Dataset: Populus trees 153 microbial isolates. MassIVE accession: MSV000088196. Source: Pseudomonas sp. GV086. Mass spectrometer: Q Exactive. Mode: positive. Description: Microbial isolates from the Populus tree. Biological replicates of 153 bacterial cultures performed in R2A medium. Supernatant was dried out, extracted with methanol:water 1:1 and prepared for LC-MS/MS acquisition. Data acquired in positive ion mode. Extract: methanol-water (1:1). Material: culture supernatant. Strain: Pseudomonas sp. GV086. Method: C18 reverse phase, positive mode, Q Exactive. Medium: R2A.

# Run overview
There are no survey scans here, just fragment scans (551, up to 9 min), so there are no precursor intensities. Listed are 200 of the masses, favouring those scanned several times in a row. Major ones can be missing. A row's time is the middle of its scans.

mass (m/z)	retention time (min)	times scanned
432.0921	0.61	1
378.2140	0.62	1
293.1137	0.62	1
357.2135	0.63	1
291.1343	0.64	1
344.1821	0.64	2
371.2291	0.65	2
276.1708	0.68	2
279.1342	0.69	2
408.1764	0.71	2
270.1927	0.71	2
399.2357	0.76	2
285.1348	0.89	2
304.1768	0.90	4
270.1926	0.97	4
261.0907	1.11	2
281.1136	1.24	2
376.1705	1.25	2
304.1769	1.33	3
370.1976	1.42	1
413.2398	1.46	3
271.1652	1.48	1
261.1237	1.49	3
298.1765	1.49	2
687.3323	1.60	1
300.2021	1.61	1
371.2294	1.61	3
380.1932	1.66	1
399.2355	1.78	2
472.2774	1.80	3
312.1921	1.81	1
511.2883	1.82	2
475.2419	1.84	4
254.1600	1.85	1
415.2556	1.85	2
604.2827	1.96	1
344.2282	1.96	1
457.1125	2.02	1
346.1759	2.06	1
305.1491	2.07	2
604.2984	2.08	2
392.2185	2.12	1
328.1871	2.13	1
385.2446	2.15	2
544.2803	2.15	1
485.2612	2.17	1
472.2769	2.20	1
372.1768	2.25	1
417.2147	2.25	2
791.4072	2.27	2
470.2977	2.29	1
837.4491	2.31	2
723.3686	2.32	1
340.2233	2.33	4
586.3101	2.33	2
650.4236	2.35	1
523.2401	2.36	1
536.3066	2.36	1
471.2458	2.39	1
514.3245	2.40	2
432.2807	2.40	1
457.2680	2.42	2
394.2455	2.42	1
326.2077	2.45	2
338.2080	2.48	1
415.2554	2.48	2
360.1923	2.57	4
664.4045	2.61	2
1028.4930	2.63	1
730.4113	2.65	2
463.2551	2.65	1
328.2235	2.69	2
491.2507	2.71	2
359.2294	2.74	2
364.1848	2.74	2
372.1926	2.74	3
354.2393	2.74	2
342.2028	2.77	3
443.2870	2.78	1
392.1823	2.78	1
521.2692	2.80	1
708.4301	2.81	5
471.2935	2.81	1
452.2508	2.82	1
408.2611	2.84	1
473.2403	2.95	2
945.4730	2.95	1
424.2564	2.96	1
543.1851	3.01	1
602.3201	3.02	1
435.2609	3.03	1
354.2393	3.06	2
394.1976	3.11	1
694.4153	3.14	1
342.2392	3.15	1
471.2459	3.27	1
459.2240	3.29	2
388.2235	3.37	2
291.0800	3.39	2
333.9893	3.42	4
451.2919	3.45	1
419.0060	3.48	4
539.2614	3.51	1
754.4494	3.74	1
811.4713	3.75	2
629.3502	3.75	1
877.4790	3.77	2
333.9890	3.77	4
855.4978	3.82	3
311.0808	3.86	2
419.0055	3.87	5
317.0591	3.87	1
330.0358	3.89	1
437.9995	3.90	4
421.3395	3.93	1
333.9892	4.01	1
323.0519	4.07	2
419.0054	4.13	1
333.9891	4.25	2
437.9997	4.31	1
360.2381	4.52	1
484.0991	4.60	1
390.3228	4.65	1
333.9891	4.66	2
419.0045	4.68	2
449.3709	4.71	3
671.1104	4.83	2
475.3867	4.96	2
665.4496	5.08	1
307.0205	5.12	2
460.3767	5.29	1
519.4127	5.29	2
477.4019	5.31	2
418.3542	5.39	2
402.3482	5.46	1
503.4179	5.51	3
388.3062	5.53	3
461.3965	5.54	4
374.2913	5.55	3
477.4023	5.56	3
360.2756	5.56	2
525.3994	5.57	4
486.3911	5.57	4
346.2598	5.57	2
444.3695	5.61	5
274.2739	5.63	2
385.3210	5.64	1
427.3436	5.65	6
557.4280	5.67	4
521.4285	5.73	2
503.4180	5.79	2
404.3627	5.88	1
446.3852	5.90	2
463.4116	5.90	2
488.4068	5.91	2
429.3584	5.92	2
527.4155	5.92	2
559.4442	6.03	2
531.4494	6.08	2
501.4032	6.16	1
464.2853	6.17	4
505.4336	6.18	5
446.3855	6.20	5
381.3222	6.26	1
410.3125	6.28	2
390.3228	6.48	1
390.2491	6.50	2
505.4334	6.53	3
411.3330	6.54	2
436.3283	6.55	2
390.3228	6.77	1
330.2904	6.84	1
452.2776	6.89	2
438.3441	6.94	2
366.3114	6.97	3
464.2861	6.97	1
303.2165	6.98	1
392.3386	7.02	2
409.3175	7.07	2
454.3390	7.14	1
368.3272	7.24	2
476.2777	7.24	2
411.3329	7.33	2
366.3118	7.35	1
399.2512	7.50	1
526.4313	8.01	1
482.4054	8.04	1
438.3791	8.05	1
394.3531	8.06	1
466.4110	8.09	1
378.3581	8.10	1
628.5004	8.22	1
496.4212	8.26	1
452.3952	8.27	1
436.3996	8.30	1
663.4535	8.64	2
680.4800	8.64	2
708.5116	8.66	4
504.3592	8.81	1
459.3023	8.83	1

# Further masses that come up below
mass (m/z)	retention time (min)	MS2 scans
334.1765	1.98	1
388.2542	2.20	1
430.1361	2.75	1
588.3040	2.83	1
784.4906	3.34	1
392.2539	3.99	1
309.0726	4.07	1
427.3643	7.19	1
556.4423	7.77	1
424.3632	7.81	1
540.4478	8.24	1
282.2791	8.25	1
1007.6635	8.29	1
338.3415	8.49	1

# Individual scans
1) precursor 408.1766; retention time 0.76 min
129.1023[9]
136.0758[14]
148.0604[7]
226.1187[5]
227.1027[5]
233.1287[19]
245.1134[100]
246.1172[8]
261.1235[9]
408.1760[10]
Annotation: Tentatively Tyr-Pro-Glu, NC(Cc1ccc(O)cc1)C(=O)N1CCCC1C(=O)NC(CCC(=O)O)C(=O)O or a related isomer (C19H25N3O7, [M+H]+). Estimated probability 0.52.
Candidates for C19H25N3O7 [M+H]+, with the chance of each: Tyr-Pro-Glu, NC(Cc1ccc(O)cc1)C(=O)N1CCCC1C(=O)NC(CCC(=O)O)C(=O)O, p=34%; other, p=66%
Peak formulas, by exact mass: 408.1760: C19H26N3O7+ (precursor); 261.1235: C14H17N2O3+; 245.1134: C10H17N2O5+; 233.1287: C13H17N2O2+; 227.1027: C10H15N2O4+; 226.1187: C10H16N3O3+; 148.0604: C5H10NO4+; 136.0758: C8H10NO+; 129.1023: C6H13N2O+

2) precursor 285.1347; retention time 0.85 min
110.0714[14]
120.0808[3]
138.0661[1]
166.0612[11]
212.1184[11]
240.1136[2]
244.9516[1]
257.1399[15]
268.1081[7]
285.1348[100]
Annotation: Tentatively CYCLO(-HIS-PHE), O=C1NC(Cc2cnc[nH]2)C(=O)NC1Cc1ccccc1 or a related isomer (C15H16N4O2, [M+H]+). Estimated probability 0.65. Class: Carboxylic acids and derivatives.
Peak formulas, by exact mass: 285.1348: C15H17N4O2+ (precursor); 268.1081: C15H14N3O2+; 257.1399: C14H17N4O+; 240.1136: C14H14N3O+; 212.1184: C13H14N3+; 166.0612: C7H8N3O2+; 138.0661: C6H8N3O+; 120.0808: C8H10N+; 110.0714: C5H8N3+

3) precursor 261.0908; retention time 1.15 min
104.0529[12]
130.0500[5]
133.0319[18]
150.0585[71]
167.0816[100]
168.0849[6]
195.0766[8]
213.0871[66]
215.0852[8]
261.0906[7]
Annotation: Neutral formula C10H16N2O4S ([M+H]+); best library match PyroGlu-Met, SMILES CSCCC(NC(=O)C1CCC(=O)N1)C(=O)O.
Peak formulas, by exact mass: 261.0906: C10H17N2O4S+ (precursor); 215.0852: C9H15N2O2S+; 213.0871: C9H13N2O4+; 195.0766: C9H11N2O3+; 167.0816: C8H11N2O2+; 150.0585: C5H12NO2S+ (piece *NC(CCSC)C(=O)O); 133.0319: C5H9O2S+ (piece *C(CCSC)C(=O)O); 130.0500: C5H8NO3+; 104.0529: C4H10NS+

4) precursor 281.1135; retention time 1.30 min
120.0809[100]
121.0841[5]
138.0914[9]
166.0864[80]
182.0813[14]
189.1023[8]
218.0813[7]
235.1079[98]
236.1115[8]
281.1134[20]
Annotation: [M+H]+ of C13H16N2O5. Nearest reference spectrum Asp-Phe, NC(CC(=O)O)C(=O)NC(Cc1ccccc1)C(=O)O; the fit is partial, so an isomer is as likely.
Peak formulas, by exact mass: 281.1134: C13H17N2O5+ (precursor); 235.1079: C12H15N2O3+; 166.0864: C9H12NO2+; 120.0809: C8H10N+

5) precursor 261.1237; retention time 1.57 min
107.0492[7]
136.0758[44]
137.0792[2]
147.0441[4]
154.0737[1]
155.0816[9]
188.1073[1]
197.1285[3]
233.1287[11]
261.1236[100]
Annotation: Formula C14H16N2O3, ion [M+H]+. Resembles cyclo(tyrosyl-prolyl) (C12CCCN1C(=O)C(Cc1ccc(O)cc1)N=C2O) but not peak for peak; possibly an isomer.
Peak formulas, by exact mass: 261.1236: C14H17N2O3+ (precursor); 233.1287: C13H17N2O2+; 188.1073: C12H14NO+; 155.0816: C7H11N2O2+; 147.0441: C9H7O2+; 136.0758: C8H10NO+; 107.0492: C7H7O+

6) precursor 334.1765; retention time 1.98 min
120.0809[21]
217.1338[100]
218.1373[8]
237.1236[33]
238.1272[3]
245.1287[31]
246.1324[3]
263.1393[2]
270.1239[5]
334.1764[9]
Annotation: Tentatively Pro-Phe-Ala, CC(NC(=O)C(Cc1ccccc1)NC(=O)C1CCCN1)C(=O)O or a related isomer (C17H23N3O4, [M+H]+). Estimated probability 0.52.
Candidates for C17H23N3O4 [M+H]+, with the chance of each: Pro-Phe-Ala, CC(NC(=O)C(Cc1ccccc1)NC(=O)C1CCCN1)C(=O)O, p=35%; other, p=65%
Peak formulas, by exact mass: 334.1764: C17H24N3O4+ (precursor); 270.1239: C15H16N3O2+; 245.1287: C14H17N2O2+; 237.1236: C12H17N2O3+; 217.1338: C13H17N2O+; 120.0809: C8H10N+

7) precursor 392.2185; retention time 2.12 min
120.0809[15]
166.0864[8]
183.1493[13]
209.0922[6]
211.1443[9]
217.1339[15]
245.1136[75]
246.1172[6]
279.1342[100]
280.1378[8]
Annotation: Tentatively Ile-Pro-Tyr, CCC(C)C(N)C(=O)N1CCCC1C(=O)NC(Cc1ccc(O)cc1)C(=O)O or a related isomer (C20H29N3O5, [M+H]+). Estimated probability 0.52. Class: Carboxylic acids and derivatives.
Candidates for C20H29N3O5 [M+H]+, with the chance of each: Ile-Pro-Tyr, CCC(C)C(N)C(=O)N1CCCC1C(=O)NC(Cc1ccc(O)cc1)C(=O)O, p=15%; Leu-Pro-Tyr, CC(C)CC(N)C(=O)N1CCCC1C(=O)NC(Cc1ccc(O)cc1)C(=O)O, p=11%; other, p=74%
Peak formulas, by exact mass: 279.1342: C14H19N2O4+; 245.1136: C10H17N2O5+; 217.1339: C13H17N2O+; 211.1443: C11H19N2O2+; 209.0922: C10H13N2O3+; 183.1493: C10H19N2O+; 166.0864: C9H12NO2+; 120.0809: C8H10N+

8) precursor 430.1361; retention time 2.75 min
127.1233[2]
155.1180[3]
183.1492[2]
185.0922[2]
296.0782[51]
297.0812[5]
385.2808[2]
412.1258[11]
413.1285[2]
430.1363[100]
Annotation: Tentatively O=c1[nH]c(=O)c2nc(-c3c[nH]c4ccccc34)c(=O)n(CC(O)C(O)C(O)CO)c2[nH]1 (C19H19N5O7, [M+H]+). Estimated probability 0.59. Class: Pteridines and derivatives.
Candidates for C19H19N5O7 [M+H]+, with the chance of each: O=c1[nH]c(=O)c2nc(-c3c[nH]c4ccccc34)c(=O)n(CC(O)C(O)C(O)CO)c2[nH]1, p=59%; other, p=41%
Peak formulas, by exact mass: 430.1363: C19H20N5O7+ (precursor); 412.1258: C19H18N5O6+; 296.0782: C14H10N5O3+; 185.0922: C8H13N2O3+

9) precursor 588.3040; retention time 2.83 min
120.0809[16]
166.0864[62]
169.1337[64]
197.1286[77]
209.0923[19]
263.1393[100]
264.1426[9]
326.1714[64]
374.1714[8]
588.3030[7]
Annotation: Likely CC(C)C(NC(=O)C1CCCN1)C(=O)NC(CCC(=O)O)C(=O)N1CCCC1C(=O)NC(Cc1ccccc1)C(=O)O or a close isomer (C29H41N5O8, [M+H]+). Estimated probability 0.80.
Peak formulas, by exact mass: 588.3030: C29H42N5O8+ (precursor); 374.1714: C19H24N3O5+; 326.1714: C15H24N3O5+; 263.1393: C14H19N2O3+; 209.0923: C10H13N2O3+; 197.1286: C10H17N2O2+; 169.1337: C9H17N2O+; 166.0864: C9H12NO2+; 120.0809: C8H10N+

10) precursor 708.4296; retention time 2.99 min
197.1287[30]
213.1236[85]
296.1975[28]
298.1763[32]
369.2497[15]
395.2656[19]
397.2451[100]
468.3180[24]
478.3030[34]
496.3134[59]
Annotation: Likely CC(C)C(NC(=O)C(NC(=O)C1CCCN1C(=O)C(N)C(C)O)C(C)C)C(=O)NC(C(=O)N1CCCC1C(=O)N1CCCC1C(=O)O)C(C)C or a close isomer (C34H57N7O9, [M+H]+). Estimated probability 0.80.
Peak formulas, by exact mass: 496.3134: C24H42N5O6+; 298.1763: C14H24N3O4+; 296.1975: C15H26N3O3+; 213.1236: C10H17N2O3+; 197.1287: C10H17N2O2+

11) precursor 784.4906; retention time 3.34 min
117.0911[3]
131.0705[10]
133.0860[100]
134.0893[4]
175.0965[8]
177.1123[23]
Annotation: Tentatively HO-PEG17-OH, OCCOCCOCCOCCOCCOCCOCCOCCOCCOCCOCCOCCOCCOCCOCCOCCOCCO (C34H70O18, [M+NH4]+). Estimated probability 0.57. Class: Organooxygen compounds.
Candidates for C34H70O18 [M+NH4]+, with the chance of each: HO-PEG17-OH, OCCOCCOCCOCCOCCOCCOCCOCCOCCOCCOCCOCCOCCOCCOCCOCCOCCO, p=57%; other, p=43%
Peak formulas, by exact mass: 177.1123: C8H17O4+; 175.0965: C8H15O4+; 133.0860: C6H13O3+; 131.0705: C6H11O3+

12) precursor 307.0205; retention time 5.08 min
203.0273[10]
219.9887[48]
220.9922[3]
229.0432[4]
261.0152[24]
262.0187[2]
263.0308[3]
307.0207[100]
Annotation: Tentatively O=C(O)C1CSC(c2csc(-c3ccccc3O)n2)=N1 (C13H10N2O3S2, [M+H]+). Estimated probability 0.54.
Candidates for C13H10N2O3S2 [M+H]+, with the chance of each: O=C(O)C1CSC(c2csc(-c3ccccc3O)n2)=N1, p=54%; C=COc1ccc2nc(C3=NC(C(=O)O)CS3)sc2c1, p=6%; O=C(O)C1CSC(C=Cc2nc3ccc(O)cc3s2)=N1, p=3%; other, p=37%
Peak formulas, by exact mass: 307.0207: C13H11N2O3S2+ (precursor); 263.0308: C12H11N2OS2+; 261.0152: C12H9N2OS2+; 229.0432: C12H9N2OS+; 219.9887: C10H6NOS2+; 203.0273: C10H7N2OS+

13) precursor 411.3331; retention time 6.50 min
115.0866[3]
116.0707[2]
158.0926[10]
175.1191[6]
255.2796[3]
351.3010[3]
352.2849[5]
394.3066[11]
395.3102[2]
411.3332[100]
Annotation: A weak lead: FA 16:1 amide of arginine, C22H42N4O3, [M+H]+. Estimated probability 0.65.
Peak formulas, by exact mass: 411.3332: C22H43N4O3+ (precursor); 394.3066: C22H40N3O3+; 352.2849: C21H38NO3+; 351.3010: C21H39N2O2+; 255.2796: C16H35N2+; 175.1191: C6H15N4O2+; 158.0926: C6H12N3O2+; 116.0707: C5H10NO2+; 115.0866: C5H11N2O+

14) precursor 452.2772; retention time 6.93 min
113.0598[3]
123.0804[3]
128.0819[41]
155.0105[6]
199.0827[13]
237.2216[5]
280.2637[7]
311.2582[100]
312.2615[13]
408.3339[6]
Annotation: Lipid: LPE 16:1 (C21H42NO7P, [M+H]+).
Peak formulas, by exact mass: 311.2582: C19H35O3+; 280.2637: C18H34NO+; 237.2216: C16H29O+; 155.0105: C3H8O5P+

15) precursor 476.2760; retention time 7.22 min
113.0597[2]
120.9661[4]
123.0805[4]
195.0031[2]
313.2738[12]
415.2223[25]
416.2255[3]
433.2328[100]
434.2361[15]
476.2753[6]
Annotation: Lipid LPE 16:0 (C21H44NO7P, [M+Na]+), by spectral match. Branching and the place of the chain on the backbone are not determined.
Peak formulas, by exact mass: 476.2753: C21H44NNaO7P+ (precursor); 433.2328: C19H39NaO7P+; 415.2223: C19H37NaO6P+; 313.2738: C19H37O3+; 195.0031: C3H9NaO6P+

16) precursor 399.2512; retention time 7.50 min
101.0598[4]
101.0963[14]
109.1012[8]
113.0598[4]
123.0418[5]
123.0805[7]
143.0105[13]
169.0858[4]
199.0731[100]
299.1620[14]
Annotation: Tentative: Tri(butoxyethyl)phosphate (C18H39O7P, [M+H]+), CCCCOCCOP(=O)(OCCOCCCC)OCCOCCCC, or a close isomer.
Peak formulas, by exact mass: 299.1620: C12H28O6P+; 199.0731: C6H16O5P+; 143.0105: C2H8O5P+

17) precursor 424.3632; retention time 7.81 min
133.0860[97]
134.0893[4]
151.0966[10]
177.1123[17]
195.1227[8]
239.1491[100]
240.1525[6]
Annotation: Likely Laureth-5, CCCCCCCCCCCCOCCOCCOCCOCCOCCO or a close isomer (C22H46O6, [M+NH4]+). Estimated probability 0.79.
Candidates for C22H46O6 [M+NH4]+, with the chance of each: Laureth-5, CCCCCCCCCCCCOCCOCCOCCOCCOCCO, p=44%; CCCCCCCCCCC(C)OCCOCCOCCOCCOCCO, p=17%; CCCCCCCCCC(CC)OCCOCCOCCOCCOCCO, p=4%; CCCCCCCC(CCCC)OCCOCCOCCOCCOCCO, p=3%; other, p=32%
Peak formulas, by exact mass: 239.1491: C10H23O6+; 195.1227: C8H19O5+; 151.0966: C6H15O4+

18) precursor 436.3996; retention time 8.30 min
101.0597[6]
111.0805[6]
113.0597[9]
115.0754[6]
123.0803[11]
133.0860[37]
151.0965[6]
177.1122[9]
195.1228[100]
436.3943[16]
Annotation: Tentatively 2-[2-[2-(2-hexadecoxyethoxy)ethoxy]ethoxy]ethanol, CCCCCCCCCCCCCCCCOCCOCCOCCOCCO or a related isomer (C24H50O5, [M+NH4]+). Estimated probability 0.68.
Peak formulas, by exact mass: 195.1228: C8H19O5+; 151.0965: C6H15O4+; 123.0803: C8H11O+; 115.0754: C6H11O2+; 113.0597: C6H9O2+; 111.0805: C7H11O+; 101.0597: C5H9O2+

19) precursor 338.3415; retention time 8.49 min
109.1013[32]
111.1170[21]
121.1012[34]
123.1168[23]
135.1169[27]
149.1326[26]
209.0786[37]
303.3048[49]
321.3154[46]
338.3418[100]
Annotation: A weak lead: FA 22:1 amide, C22H43NO, [M+H]+. Estimated probability 0.62.
Peak formulas, by exact mass: 338.3418: C22H44NO+ (precursor); 321.3154: C22H41O+; 303.3048: C22H39+; 149.1326: C11H17+; 135.1169: C10H15+; 123.1168: C9H15+; 121.1012: C9H13+; 111.1170: C8H15+; 109.1013: C8H13+

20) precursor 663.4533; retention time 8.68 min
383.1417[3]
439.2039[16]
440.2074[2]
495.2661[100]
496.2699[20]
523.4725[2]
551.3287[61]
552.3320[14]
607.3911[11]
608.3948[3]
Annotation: [M+H]+ of C42H63O4P, probably Tris(2,4-di-tert-butylphenyl)phosphate, CC(C)(C)c1ccc(OP(=O)(Oc2ccc(C(C)(C)C)cc2C(C)(C)C)Oc2ccc(C(C)(C)C)cc2C(C)(C)C)c(C(C)(C)C)c1. Estimated probability 0.84.
Candidates for C42H63O4P [M+H]+, with the chance of each: Tris(2,4-di-tert-butylphenyl)phosphate, CC(C)(C)c1ccc(OP(=O)(Oc2ccc(C(C)(C)C)cc2C(C)(C)C)Oc2ccc(C(C)(C)C)cc2C(C)(C)C)c(C(C)(C)C)c1, p=84%; other, p=16%
Peak formulas, by exact mass: 607.3911: C38H56O4P+; 551.3287: C34H48O4P+; 495.2661: C30H40O4P+; 439.2039: C26H32O4P+

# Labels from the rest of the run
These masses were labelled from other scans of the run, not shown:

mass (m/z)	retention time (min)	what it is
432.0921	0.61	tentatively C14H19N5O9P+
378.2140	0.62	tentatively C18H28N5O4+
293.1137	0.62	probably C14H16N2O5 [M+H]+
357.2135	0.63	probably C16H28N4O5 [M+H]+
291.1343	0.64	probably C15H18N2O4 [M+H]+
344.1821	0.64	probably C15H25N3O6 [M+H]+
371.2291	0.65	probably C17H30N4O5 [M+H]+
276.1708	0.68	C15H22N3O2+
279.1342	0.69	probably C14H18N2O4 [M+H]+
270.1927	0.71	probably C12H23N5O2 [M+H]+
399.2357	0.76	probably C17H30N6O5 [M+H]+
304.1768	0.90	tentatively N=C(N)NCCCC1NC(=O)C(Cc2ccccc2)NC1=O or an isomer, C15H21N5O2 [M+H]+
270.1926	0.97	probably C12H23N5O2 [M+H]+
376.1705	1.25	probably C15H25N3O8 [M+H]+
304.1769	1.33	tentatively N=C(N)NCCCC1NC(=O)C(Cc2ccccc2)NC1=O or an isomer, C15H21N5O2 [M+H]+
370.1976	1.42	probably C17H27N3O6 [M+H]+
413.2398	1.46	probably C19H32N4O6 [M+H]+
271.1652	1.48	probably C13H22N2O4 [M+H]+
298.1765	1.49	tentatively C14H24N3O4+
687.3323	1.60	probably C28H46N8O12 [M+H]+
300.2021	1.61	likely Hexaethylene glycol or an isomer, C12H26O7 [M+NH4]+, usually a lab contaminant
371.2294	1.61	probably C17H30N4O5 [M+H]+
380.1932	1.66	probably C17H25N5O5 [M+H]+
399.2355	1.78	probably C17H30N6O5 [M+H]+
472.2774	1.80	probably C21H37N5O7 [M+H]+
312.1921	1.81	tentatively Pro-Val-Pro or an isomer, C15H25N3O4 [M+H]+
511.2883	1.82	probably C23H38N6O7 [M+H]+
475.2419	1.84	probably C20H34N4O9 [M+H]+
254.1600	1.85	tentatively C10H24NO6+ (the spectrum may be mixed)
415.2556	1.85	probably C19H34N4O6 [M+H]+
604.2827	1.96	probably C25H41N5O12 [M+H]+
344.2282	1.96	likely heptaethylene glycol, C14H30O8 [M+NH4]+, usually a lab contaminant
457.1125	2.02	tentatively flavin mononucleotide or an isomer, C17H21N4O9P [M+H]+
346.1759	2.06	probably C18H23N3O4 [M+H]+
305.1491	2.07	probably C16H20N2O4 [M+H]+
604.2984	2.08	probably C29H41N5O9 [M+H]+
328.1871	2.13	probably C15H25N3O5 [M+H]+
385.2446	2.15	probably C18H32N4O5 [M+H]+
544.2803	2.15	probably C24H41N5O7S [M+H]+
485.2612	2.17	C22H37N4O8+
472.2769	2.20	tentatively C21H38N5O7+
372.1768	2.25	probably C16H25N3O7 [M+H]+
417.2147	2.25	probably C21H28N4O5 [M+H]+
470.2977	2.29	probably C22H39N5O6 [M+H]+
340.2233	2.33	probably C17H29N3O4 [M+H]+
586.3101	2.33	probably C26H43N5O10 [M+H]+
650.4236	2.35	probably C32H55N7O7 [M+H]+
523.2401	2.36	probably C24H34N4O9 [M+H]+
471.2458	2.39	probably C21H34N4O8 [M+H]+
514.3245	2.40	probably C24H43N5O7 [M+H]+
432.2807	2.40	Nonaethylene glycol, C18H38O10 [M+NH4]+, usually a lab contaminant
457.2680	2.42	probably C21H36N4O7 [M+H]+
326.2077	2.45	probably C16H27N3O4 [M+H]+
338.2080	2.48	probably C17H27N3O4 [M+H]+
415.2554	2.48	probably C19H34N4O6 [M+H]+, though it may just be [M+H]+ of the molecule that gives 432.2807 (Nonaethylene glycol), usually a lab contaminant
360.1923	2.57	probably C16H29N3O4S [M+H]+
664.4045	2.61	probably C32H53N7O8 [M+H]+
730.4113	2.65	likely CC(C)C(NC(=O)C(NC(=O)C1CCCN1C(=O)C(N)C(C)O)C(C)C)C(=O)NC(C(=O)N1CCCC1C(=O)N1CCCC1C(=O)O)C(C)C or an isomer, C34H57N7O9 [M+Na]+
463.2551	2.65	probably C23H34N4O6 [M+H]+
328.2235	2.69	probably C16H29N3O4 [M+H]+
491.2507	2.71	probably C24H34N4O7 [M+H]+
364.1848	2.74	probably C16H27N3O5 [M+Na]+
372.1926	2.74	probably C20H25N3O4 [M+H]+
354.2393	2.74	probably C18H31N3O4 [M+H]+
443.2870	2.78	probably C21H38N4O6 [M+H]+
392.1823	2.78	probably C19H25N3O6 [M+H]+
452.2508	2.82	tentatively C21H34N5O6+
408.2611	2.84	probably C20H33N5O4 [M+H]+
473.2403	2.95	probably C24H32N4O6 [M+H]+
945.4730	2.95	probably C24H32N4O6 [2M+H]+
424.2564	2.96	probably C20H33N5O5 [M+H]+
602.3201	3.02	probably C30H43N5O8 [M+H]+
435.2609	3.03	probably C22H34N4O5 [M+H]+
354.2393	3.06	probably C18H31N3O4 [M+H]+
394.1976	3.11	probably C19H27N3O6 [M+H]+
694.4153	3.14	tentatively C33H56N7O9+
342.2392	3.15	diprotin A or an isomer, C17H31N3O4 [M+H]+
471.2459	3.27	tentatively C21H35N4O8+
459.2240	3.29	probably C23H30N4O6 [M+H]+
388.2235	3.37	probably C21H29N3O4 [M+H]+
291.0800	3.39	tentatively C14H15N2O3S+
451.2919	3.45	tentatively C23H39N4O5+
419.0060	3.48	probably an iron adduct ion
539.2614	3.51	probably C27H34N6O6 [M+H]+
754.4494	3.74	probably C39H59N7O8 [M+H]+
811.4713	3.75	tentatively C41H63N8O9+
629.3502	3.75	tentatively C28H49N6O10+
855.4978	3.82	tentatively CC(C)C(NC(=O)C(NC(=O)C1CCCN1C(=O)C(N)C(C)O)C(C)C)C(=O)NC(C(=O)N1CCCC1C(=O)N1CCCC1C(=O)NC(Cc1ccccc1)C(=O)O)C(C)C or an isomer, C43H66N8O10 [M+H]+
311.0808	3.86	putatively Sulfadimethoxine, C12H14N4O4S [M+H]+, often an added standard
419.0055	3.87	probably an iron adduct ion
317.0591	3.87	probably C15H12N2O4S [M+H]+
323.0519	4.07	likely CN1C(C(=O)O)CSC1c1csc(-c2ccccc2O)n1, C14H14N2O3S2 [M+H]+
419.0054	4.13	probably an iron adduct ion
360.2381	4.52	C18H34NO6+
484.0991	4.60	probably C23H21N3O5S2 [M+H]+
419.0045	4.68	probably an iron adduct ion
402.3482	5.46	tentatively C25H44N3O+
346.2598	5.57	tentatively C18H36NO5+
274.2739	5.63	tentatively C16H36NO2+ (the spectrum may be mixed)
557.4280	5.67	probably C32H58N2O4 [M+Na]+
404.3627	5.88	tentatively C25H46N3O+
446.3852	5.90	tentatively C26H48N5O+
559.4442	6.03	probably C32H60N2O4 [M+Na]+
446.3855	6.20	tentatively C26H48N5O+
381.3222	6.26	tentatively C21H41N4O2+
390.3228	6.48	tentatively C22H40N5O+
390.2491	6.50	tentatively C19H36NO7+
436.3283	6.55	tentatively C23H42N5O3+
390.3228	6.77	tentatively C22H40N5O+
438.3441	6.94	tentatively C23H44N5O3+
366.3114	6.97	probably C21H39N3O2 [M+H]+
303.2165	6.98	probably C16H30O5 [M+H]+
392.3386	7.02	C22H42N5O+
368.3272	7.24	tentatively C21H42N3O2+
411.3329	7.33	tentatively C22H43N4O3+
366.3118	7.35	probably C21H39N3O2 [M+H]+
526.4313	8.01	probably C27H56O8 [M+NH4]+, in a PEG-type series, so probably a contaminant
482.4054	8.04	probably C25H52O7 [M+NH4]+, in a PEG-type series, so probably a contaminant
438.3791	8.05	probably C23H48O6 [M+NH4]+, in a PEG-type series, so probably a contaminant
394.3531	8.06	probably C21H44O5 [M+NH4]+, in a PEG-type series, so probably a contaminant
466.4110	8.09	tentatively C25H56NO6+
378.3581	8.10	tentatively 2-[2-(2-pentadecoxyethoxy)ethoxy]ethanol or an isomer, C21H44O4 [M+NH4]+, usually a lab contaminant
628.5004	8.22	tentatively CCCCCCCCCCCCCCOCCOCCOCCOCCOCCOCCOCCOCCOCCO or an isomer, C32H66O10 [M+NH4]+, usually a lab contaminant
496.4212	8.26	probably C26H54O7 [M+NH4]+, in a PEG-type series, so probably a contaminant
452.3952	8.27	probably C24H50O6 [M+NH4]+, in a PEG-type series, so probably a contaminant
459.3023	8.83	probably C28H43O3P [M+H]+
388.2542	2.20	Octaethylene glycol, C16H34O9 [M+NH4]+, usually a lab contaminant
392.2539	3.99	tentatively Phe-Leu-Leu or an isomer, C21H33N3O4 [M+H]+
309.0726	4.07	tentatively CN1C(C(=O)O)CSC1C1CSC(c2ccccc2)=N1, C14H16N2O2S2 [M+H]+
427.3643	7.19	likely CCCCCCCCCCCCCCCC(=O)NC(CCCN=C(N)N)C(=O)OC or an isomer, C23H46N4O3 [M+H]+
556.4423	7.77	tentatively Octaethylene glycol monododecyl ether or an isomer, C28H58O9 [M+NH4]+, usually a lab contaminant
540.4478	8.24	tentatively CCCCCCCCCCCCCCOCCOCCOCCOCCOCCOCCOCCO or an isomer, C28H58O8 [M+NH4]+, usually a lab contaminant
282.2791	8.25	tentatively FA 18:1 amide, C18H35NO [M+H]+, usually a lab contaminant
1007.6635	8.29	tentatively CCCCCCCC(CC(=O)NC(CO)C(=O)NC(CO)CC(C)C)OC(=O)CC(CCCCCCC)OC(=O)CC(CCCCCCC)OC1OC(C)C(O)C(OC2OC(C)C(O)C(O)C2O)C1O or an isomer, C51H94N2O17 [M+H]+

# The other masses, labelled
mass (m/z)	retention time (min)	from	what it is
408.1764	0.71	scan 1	tentatively Tyr-Pro-Glu or an isomer, C19H25N3O7 [M+H]+
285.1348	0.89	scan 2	tentatively CYCLO(-HIS-PHE) or an isomer, C15H16N4O2 [M+H]+
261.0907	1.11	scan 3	putatively PyroGlu-Met, C10H16N2O4S [M+H]+
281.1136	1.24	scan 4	tentatively Asp-Phe or an isomer, C13H16N2O5 [M+H]+
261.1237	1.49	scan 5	tentatively cyclo(tyrosyl-prolyl) or an isomer, C14H16N2O3 [M+H]+
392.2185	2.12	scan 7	tentatively Ile-Pro-Tyr or an isomer, C20H29N3O5 [M+H]+
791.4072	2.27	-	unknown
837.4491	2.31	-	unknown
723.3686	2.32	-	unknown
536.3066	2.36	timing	probably [M+Na]+ of the molecule that gives 514.3245 (C24H43N5O7)
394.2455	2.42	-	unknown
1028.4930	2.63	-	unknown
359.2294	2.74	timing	probably [M+NH4]+ of the molecule that gives 364.1848 (C16H27N3O5)
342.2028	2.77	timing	probably [M+H]+ of the molecule that gives 364.1848 (C16H27N3O5)
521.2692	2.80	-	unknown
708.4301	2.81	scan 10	likely CC(C)C(NC(=O)C(NC(=O)C1CCCN1C(=O)C(N)C(C)O)C(C)C)C(=O)NC(C(=O)N1CCCC1C(=O)N1CCCC1C(=O)O)C(C)C or an isomer, C34H57N7O9 [M+H]+
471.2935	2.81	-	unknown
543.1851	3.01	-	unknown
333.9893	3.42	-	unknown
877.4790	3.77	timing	probably [M+Na]+ of the molecule that gives 855.4978 (C43H66N8O10)
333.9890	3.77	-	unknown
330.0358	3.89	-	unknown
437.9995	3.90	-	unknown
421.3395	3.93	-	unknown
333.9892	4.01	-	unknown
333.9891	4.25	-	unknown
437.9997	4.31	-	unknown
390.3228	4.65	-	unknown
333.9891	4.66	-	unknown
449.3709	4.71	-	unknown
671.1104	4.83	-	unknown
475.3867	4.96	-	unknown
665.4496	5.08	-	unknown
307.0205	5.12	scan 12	tentatively O=C(O)C1CSC(c2csc(-c3ccccc3O)n2)=N1, C13H10N2O3S2 [M+H]+
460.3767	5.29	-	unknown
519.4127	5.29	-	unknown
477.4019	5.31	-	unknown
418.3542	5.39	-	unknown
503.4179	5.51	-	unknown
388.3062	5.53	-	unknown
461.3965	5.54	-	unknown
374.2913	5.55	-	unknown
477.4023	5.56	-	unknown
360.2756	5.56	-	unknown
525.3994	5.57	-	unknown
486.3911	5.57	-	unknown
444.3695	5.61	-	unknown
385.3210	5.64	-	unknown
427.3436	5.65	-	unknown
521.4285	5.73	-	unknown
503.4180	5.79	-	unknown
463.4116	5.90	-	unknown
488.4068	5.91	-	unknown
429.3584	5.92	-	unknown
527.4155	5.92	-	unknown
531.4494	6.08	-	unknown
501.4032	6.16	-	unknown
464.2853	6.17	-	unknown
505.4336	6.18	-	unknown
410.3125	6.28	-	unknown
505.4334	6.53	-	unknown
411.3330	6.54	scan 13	tentatively FA 16:1 amide of arginine, C22H42N4O3 [M+H]+
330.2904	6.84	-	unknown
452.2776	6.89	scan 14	LPE 16:1, C21H42NO7P [M+H]+
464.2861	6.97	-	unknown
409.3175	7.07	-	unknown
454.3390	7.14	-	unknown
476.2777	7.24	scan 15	putatively LPE 16:0, C21H44NO7P [M+Na]+
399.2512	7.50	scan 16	tentatively Tri(butoxyethyl)phosphate or an isomer, C18H39O7P [M+H]+, usually a lab contaminant
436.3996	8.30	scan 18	tentatively 2-[2-[2-(2-hexadecoxyethoxy)ethoxy]ethoxy]ethanol or an isomer, C24H50O5 [M+NH4]+, usually a lab contaminant
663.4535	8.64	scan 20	likely Tris(2,4-di-tert-butylphenyl)phosphate, C42H63O4P [M+H]+, usually a lab contaminant
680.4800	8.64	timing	probably [M+NH4]+ of the molecule that gives 663.4535 (likely Tris(2,4-di-tert-butylphenyl)phosphate), usually a lab contaminant
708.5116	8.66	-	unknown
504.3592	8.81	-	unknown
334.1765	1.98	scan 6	tentatively Pro-Phe-Ala or an isomer, C17H23N3O4 [M+H]+
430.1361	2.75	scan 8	tentatively O=c1[nH]c(=O)c2nc(-c3c[nH]c4ccccc34)c(=O)n(CC(O)C(O)C(O)CO)c2[nH]1, C19H19N5O7 [M+H]+
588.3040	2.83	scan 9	likely CC(C)C(NC(=O)C1CCCN1)C(=O)NC(CCC(=O)O)C(=O)N1CCCC1C(=O)NC(Cc1ccccc1)C(=O)O or an isomer, C29H41N5O8 [M+H]+
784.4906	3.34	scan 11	tentatively HO-PEG17-OH, C34H70O18 [M+NH4]+, usually a lab contaminant
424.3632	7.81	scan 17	likely Laureth-5 or an isomer, C22H46O6 [M+NH4]+, usually a lab contaminant
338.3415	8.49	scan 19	tentatively FA 22:1 amide, C22H43NO [M+H]+, usually a lab contaminant

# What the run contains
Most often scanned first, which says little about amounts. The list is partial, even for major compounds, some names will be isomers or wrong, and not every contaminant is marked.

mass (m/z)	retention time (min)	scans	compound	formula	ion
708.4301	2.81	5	likely CC(C)C(NC(=O)C(NC(=O)C1CCCN1C(=O)C(N)C(C)O)C(C)C)C(=O)NC(C(=O)N1CCCC1C(=O)N1CCCC1C(=O)O)C(C)C or an isomer	C34H57N7O9	[M+H]+
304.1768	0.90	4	tentatively N=C(N)NCCCC1NC(=O)C(Cc2ccccc2)NC1=O or an isomer	C15H21N5O2	[M+H]+
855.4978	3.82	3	tentatively CC(C)C(NC(=O)C(NC(=O)C1CCCN1C(=O)C(N)C(C)O)C(C)C)C(=O)NC(C(=O)N1CCCC1C(=O)N1CCCC1C(=O)NC(Cc1ccccc1)C(=O)O)C(C)C or an isomer	C43H66N8O10	[M+H]+
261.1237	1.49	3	tentatively cyclo(tyrosyl-prolyl) or an isomer	C14H16N2O3	[M+H]+
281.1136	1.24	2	tentatively Asp-Phe or an isomer	C13H16N2O5	[M+H]+
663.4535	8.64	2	likely Tris(2,4-di-tert-butylphenyl)phosphate, usually a lab contaminant	C42H63O4P	[M+H]+
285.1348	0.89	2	tentatively CYCLO(-HIS-PHE) or an isomer	C15H16N4O2	[M+H]+
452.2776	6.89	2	LPE 16:1	C21H42NO7P	[M+H]+
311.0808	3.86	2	putatively Sulfadimethoxine, often an added standard	C12H14N4O4S	[M+H]+
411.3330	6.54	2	tentatively FA 16:1 amide of arginine	C22H42N4O3	[M+H]+
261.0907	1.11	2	putatively PyroGlu-Met	C10H16N2O4S	[M+H]+
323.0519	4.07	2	likely CN1C(C(=O)O)CSC1c1csc(-c2ccccc2O)n1	C14H14N2O3S2	[M+H]+
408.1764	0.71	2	tentatively Tyr-Pro-Glu or an isomer	C19H25N3O7	[M+H]+
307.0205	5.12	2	tentatively O=C(O)C1CSC(c2csc(-c3ccccc3O)n2)=N1	C13H10N2O3S2	[M+H]+
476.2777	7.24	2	putatively LPE 16:0	C21H44NO7P	[M+Na]+
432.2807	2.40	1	Nonaethylene glycol, usually a lab contaminant	C18H38O10	[M+NH4]+
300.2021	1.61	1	likely Hexaethylene glycol or an isomer, usually a lab contaminant	C12H26O7	[M+NH4]+
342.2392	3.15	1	diprotin A or an isomer	C17H31N3O4	[M+H]+
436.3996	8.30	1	tentatively 2-[2-[2-(2-hexadecoxyethoxy)ethoxy]ethoxy]ethanol or an isomer, usually a lab contaminant	C24H50O5	[M+NH4]+
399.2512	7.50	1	tentatively Tri(butoxyethyl)phosphate or an isomer, usually a lab contaminant	C18H39O7P	[M+H]+
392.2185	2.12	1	tentatively Ile-Pro-Tyr or an isomer	C20H29N3O5	[M+H]+
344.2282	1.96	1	likely heptaethylene glycol, usually a lab contaminant	C14H30O8	[M+NH4]+
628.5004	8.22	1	tentatively CCCCCCCCCCCCCCOCCOCCOCCOCCOCCOCCOCCOCCOCCO or an isomer, usually a lab contaminant	C32H66O10	[M+NH4]+
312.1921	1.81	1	tentatively Pro-Val-Pro or an isomer	C15H25N3O4	[M+H]+
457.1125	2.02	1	tentatively flavin mononucleotide or an isomer	C17H21N4O9P	[M+H]+
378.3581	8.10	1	tentatively 2-[2-(2-pentadecoxyethoxy)ethoxy]ethanol or an isomer, usually a lab contaminant	C21H44O4	[M+NH4]+
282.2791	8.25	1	tentatively FA 18:1 amide, usually a lab contaminant	C18H35NO	[M+H]+
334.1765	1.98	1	tentatively Pro-Phe-Ala or an isomer	C17H23N3O4	[M+H]+
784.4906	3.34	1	tentatively HO-PEG17-OH, usually a lab contaminant	C34H70O18	[M+NH4]+
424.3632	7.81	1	likely Laureth-5 or an isomer, usually a lab contaminant	C22H46O6	[M+NH4]+
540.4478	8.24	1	tentatively CCCCCCCCCCCCCCOCCOCCOCCOCCOCCOCCOCCO or an isomer, usually a lab contaminant	C28H58O8	[M+NH4]+
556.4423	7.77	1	tentatively Octaethylene glycol monododecyl ether or an isomer, usually a lab contaminant	C28H58O9	[M+NH4]+
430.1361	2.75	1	tentatively O=c1[nH]c(=O)c2nc(-c3c[nH]c4ccccc34)c(=O)n(CC(O)C(O)C(O)CO)c2[nH]1	C19H19N5O7	[M+H]+
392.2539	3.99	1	tentatively Phe-Leu-Leu or an isomer	C21H33N3O4	[M+H]+
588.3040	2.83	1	likely CC(C)C(NC(=O)C1CCCN1)C(=O)NC(CCC(=O)O)C(=O)N1CCCC1C(=O)NC(Cc1ccccc1)C(=O)O or an isomer	C29H41N5O8	[M+H]+
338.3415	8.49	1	tentatively FA 22:1 amide, usually a lab contaminant	C22H43NO	[M+H]+
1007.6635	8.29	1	tentatively CCCCCCCC(CC(=O)NC(CO)C(=O)NC(CO)CC(C)C)OC(=O)CC(CCCCCCC)OC(=O)CC(CCCCCCC)OC1OC(C)C(O)C(OC2OC(C)C(O)C(O)C2O)C1O or an isomer	C51H94N2O17	[M+H]+
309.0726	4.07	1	tentatively CN1C(C(=O)O)CSC1C1CSC(c2ccccc2)=N1	C14H16N2O2S2	[M+H]+
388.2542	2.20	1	Octaethylene glycol, usually a lab contaminant	C16H34O9	[M+NH4]+
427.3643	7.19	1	likely CCCCCCCCCCCCCCCC(=O)NC(CCCN=C(N)N)C(=O)OC or an isomer	C23H46N4O3	[M+H]+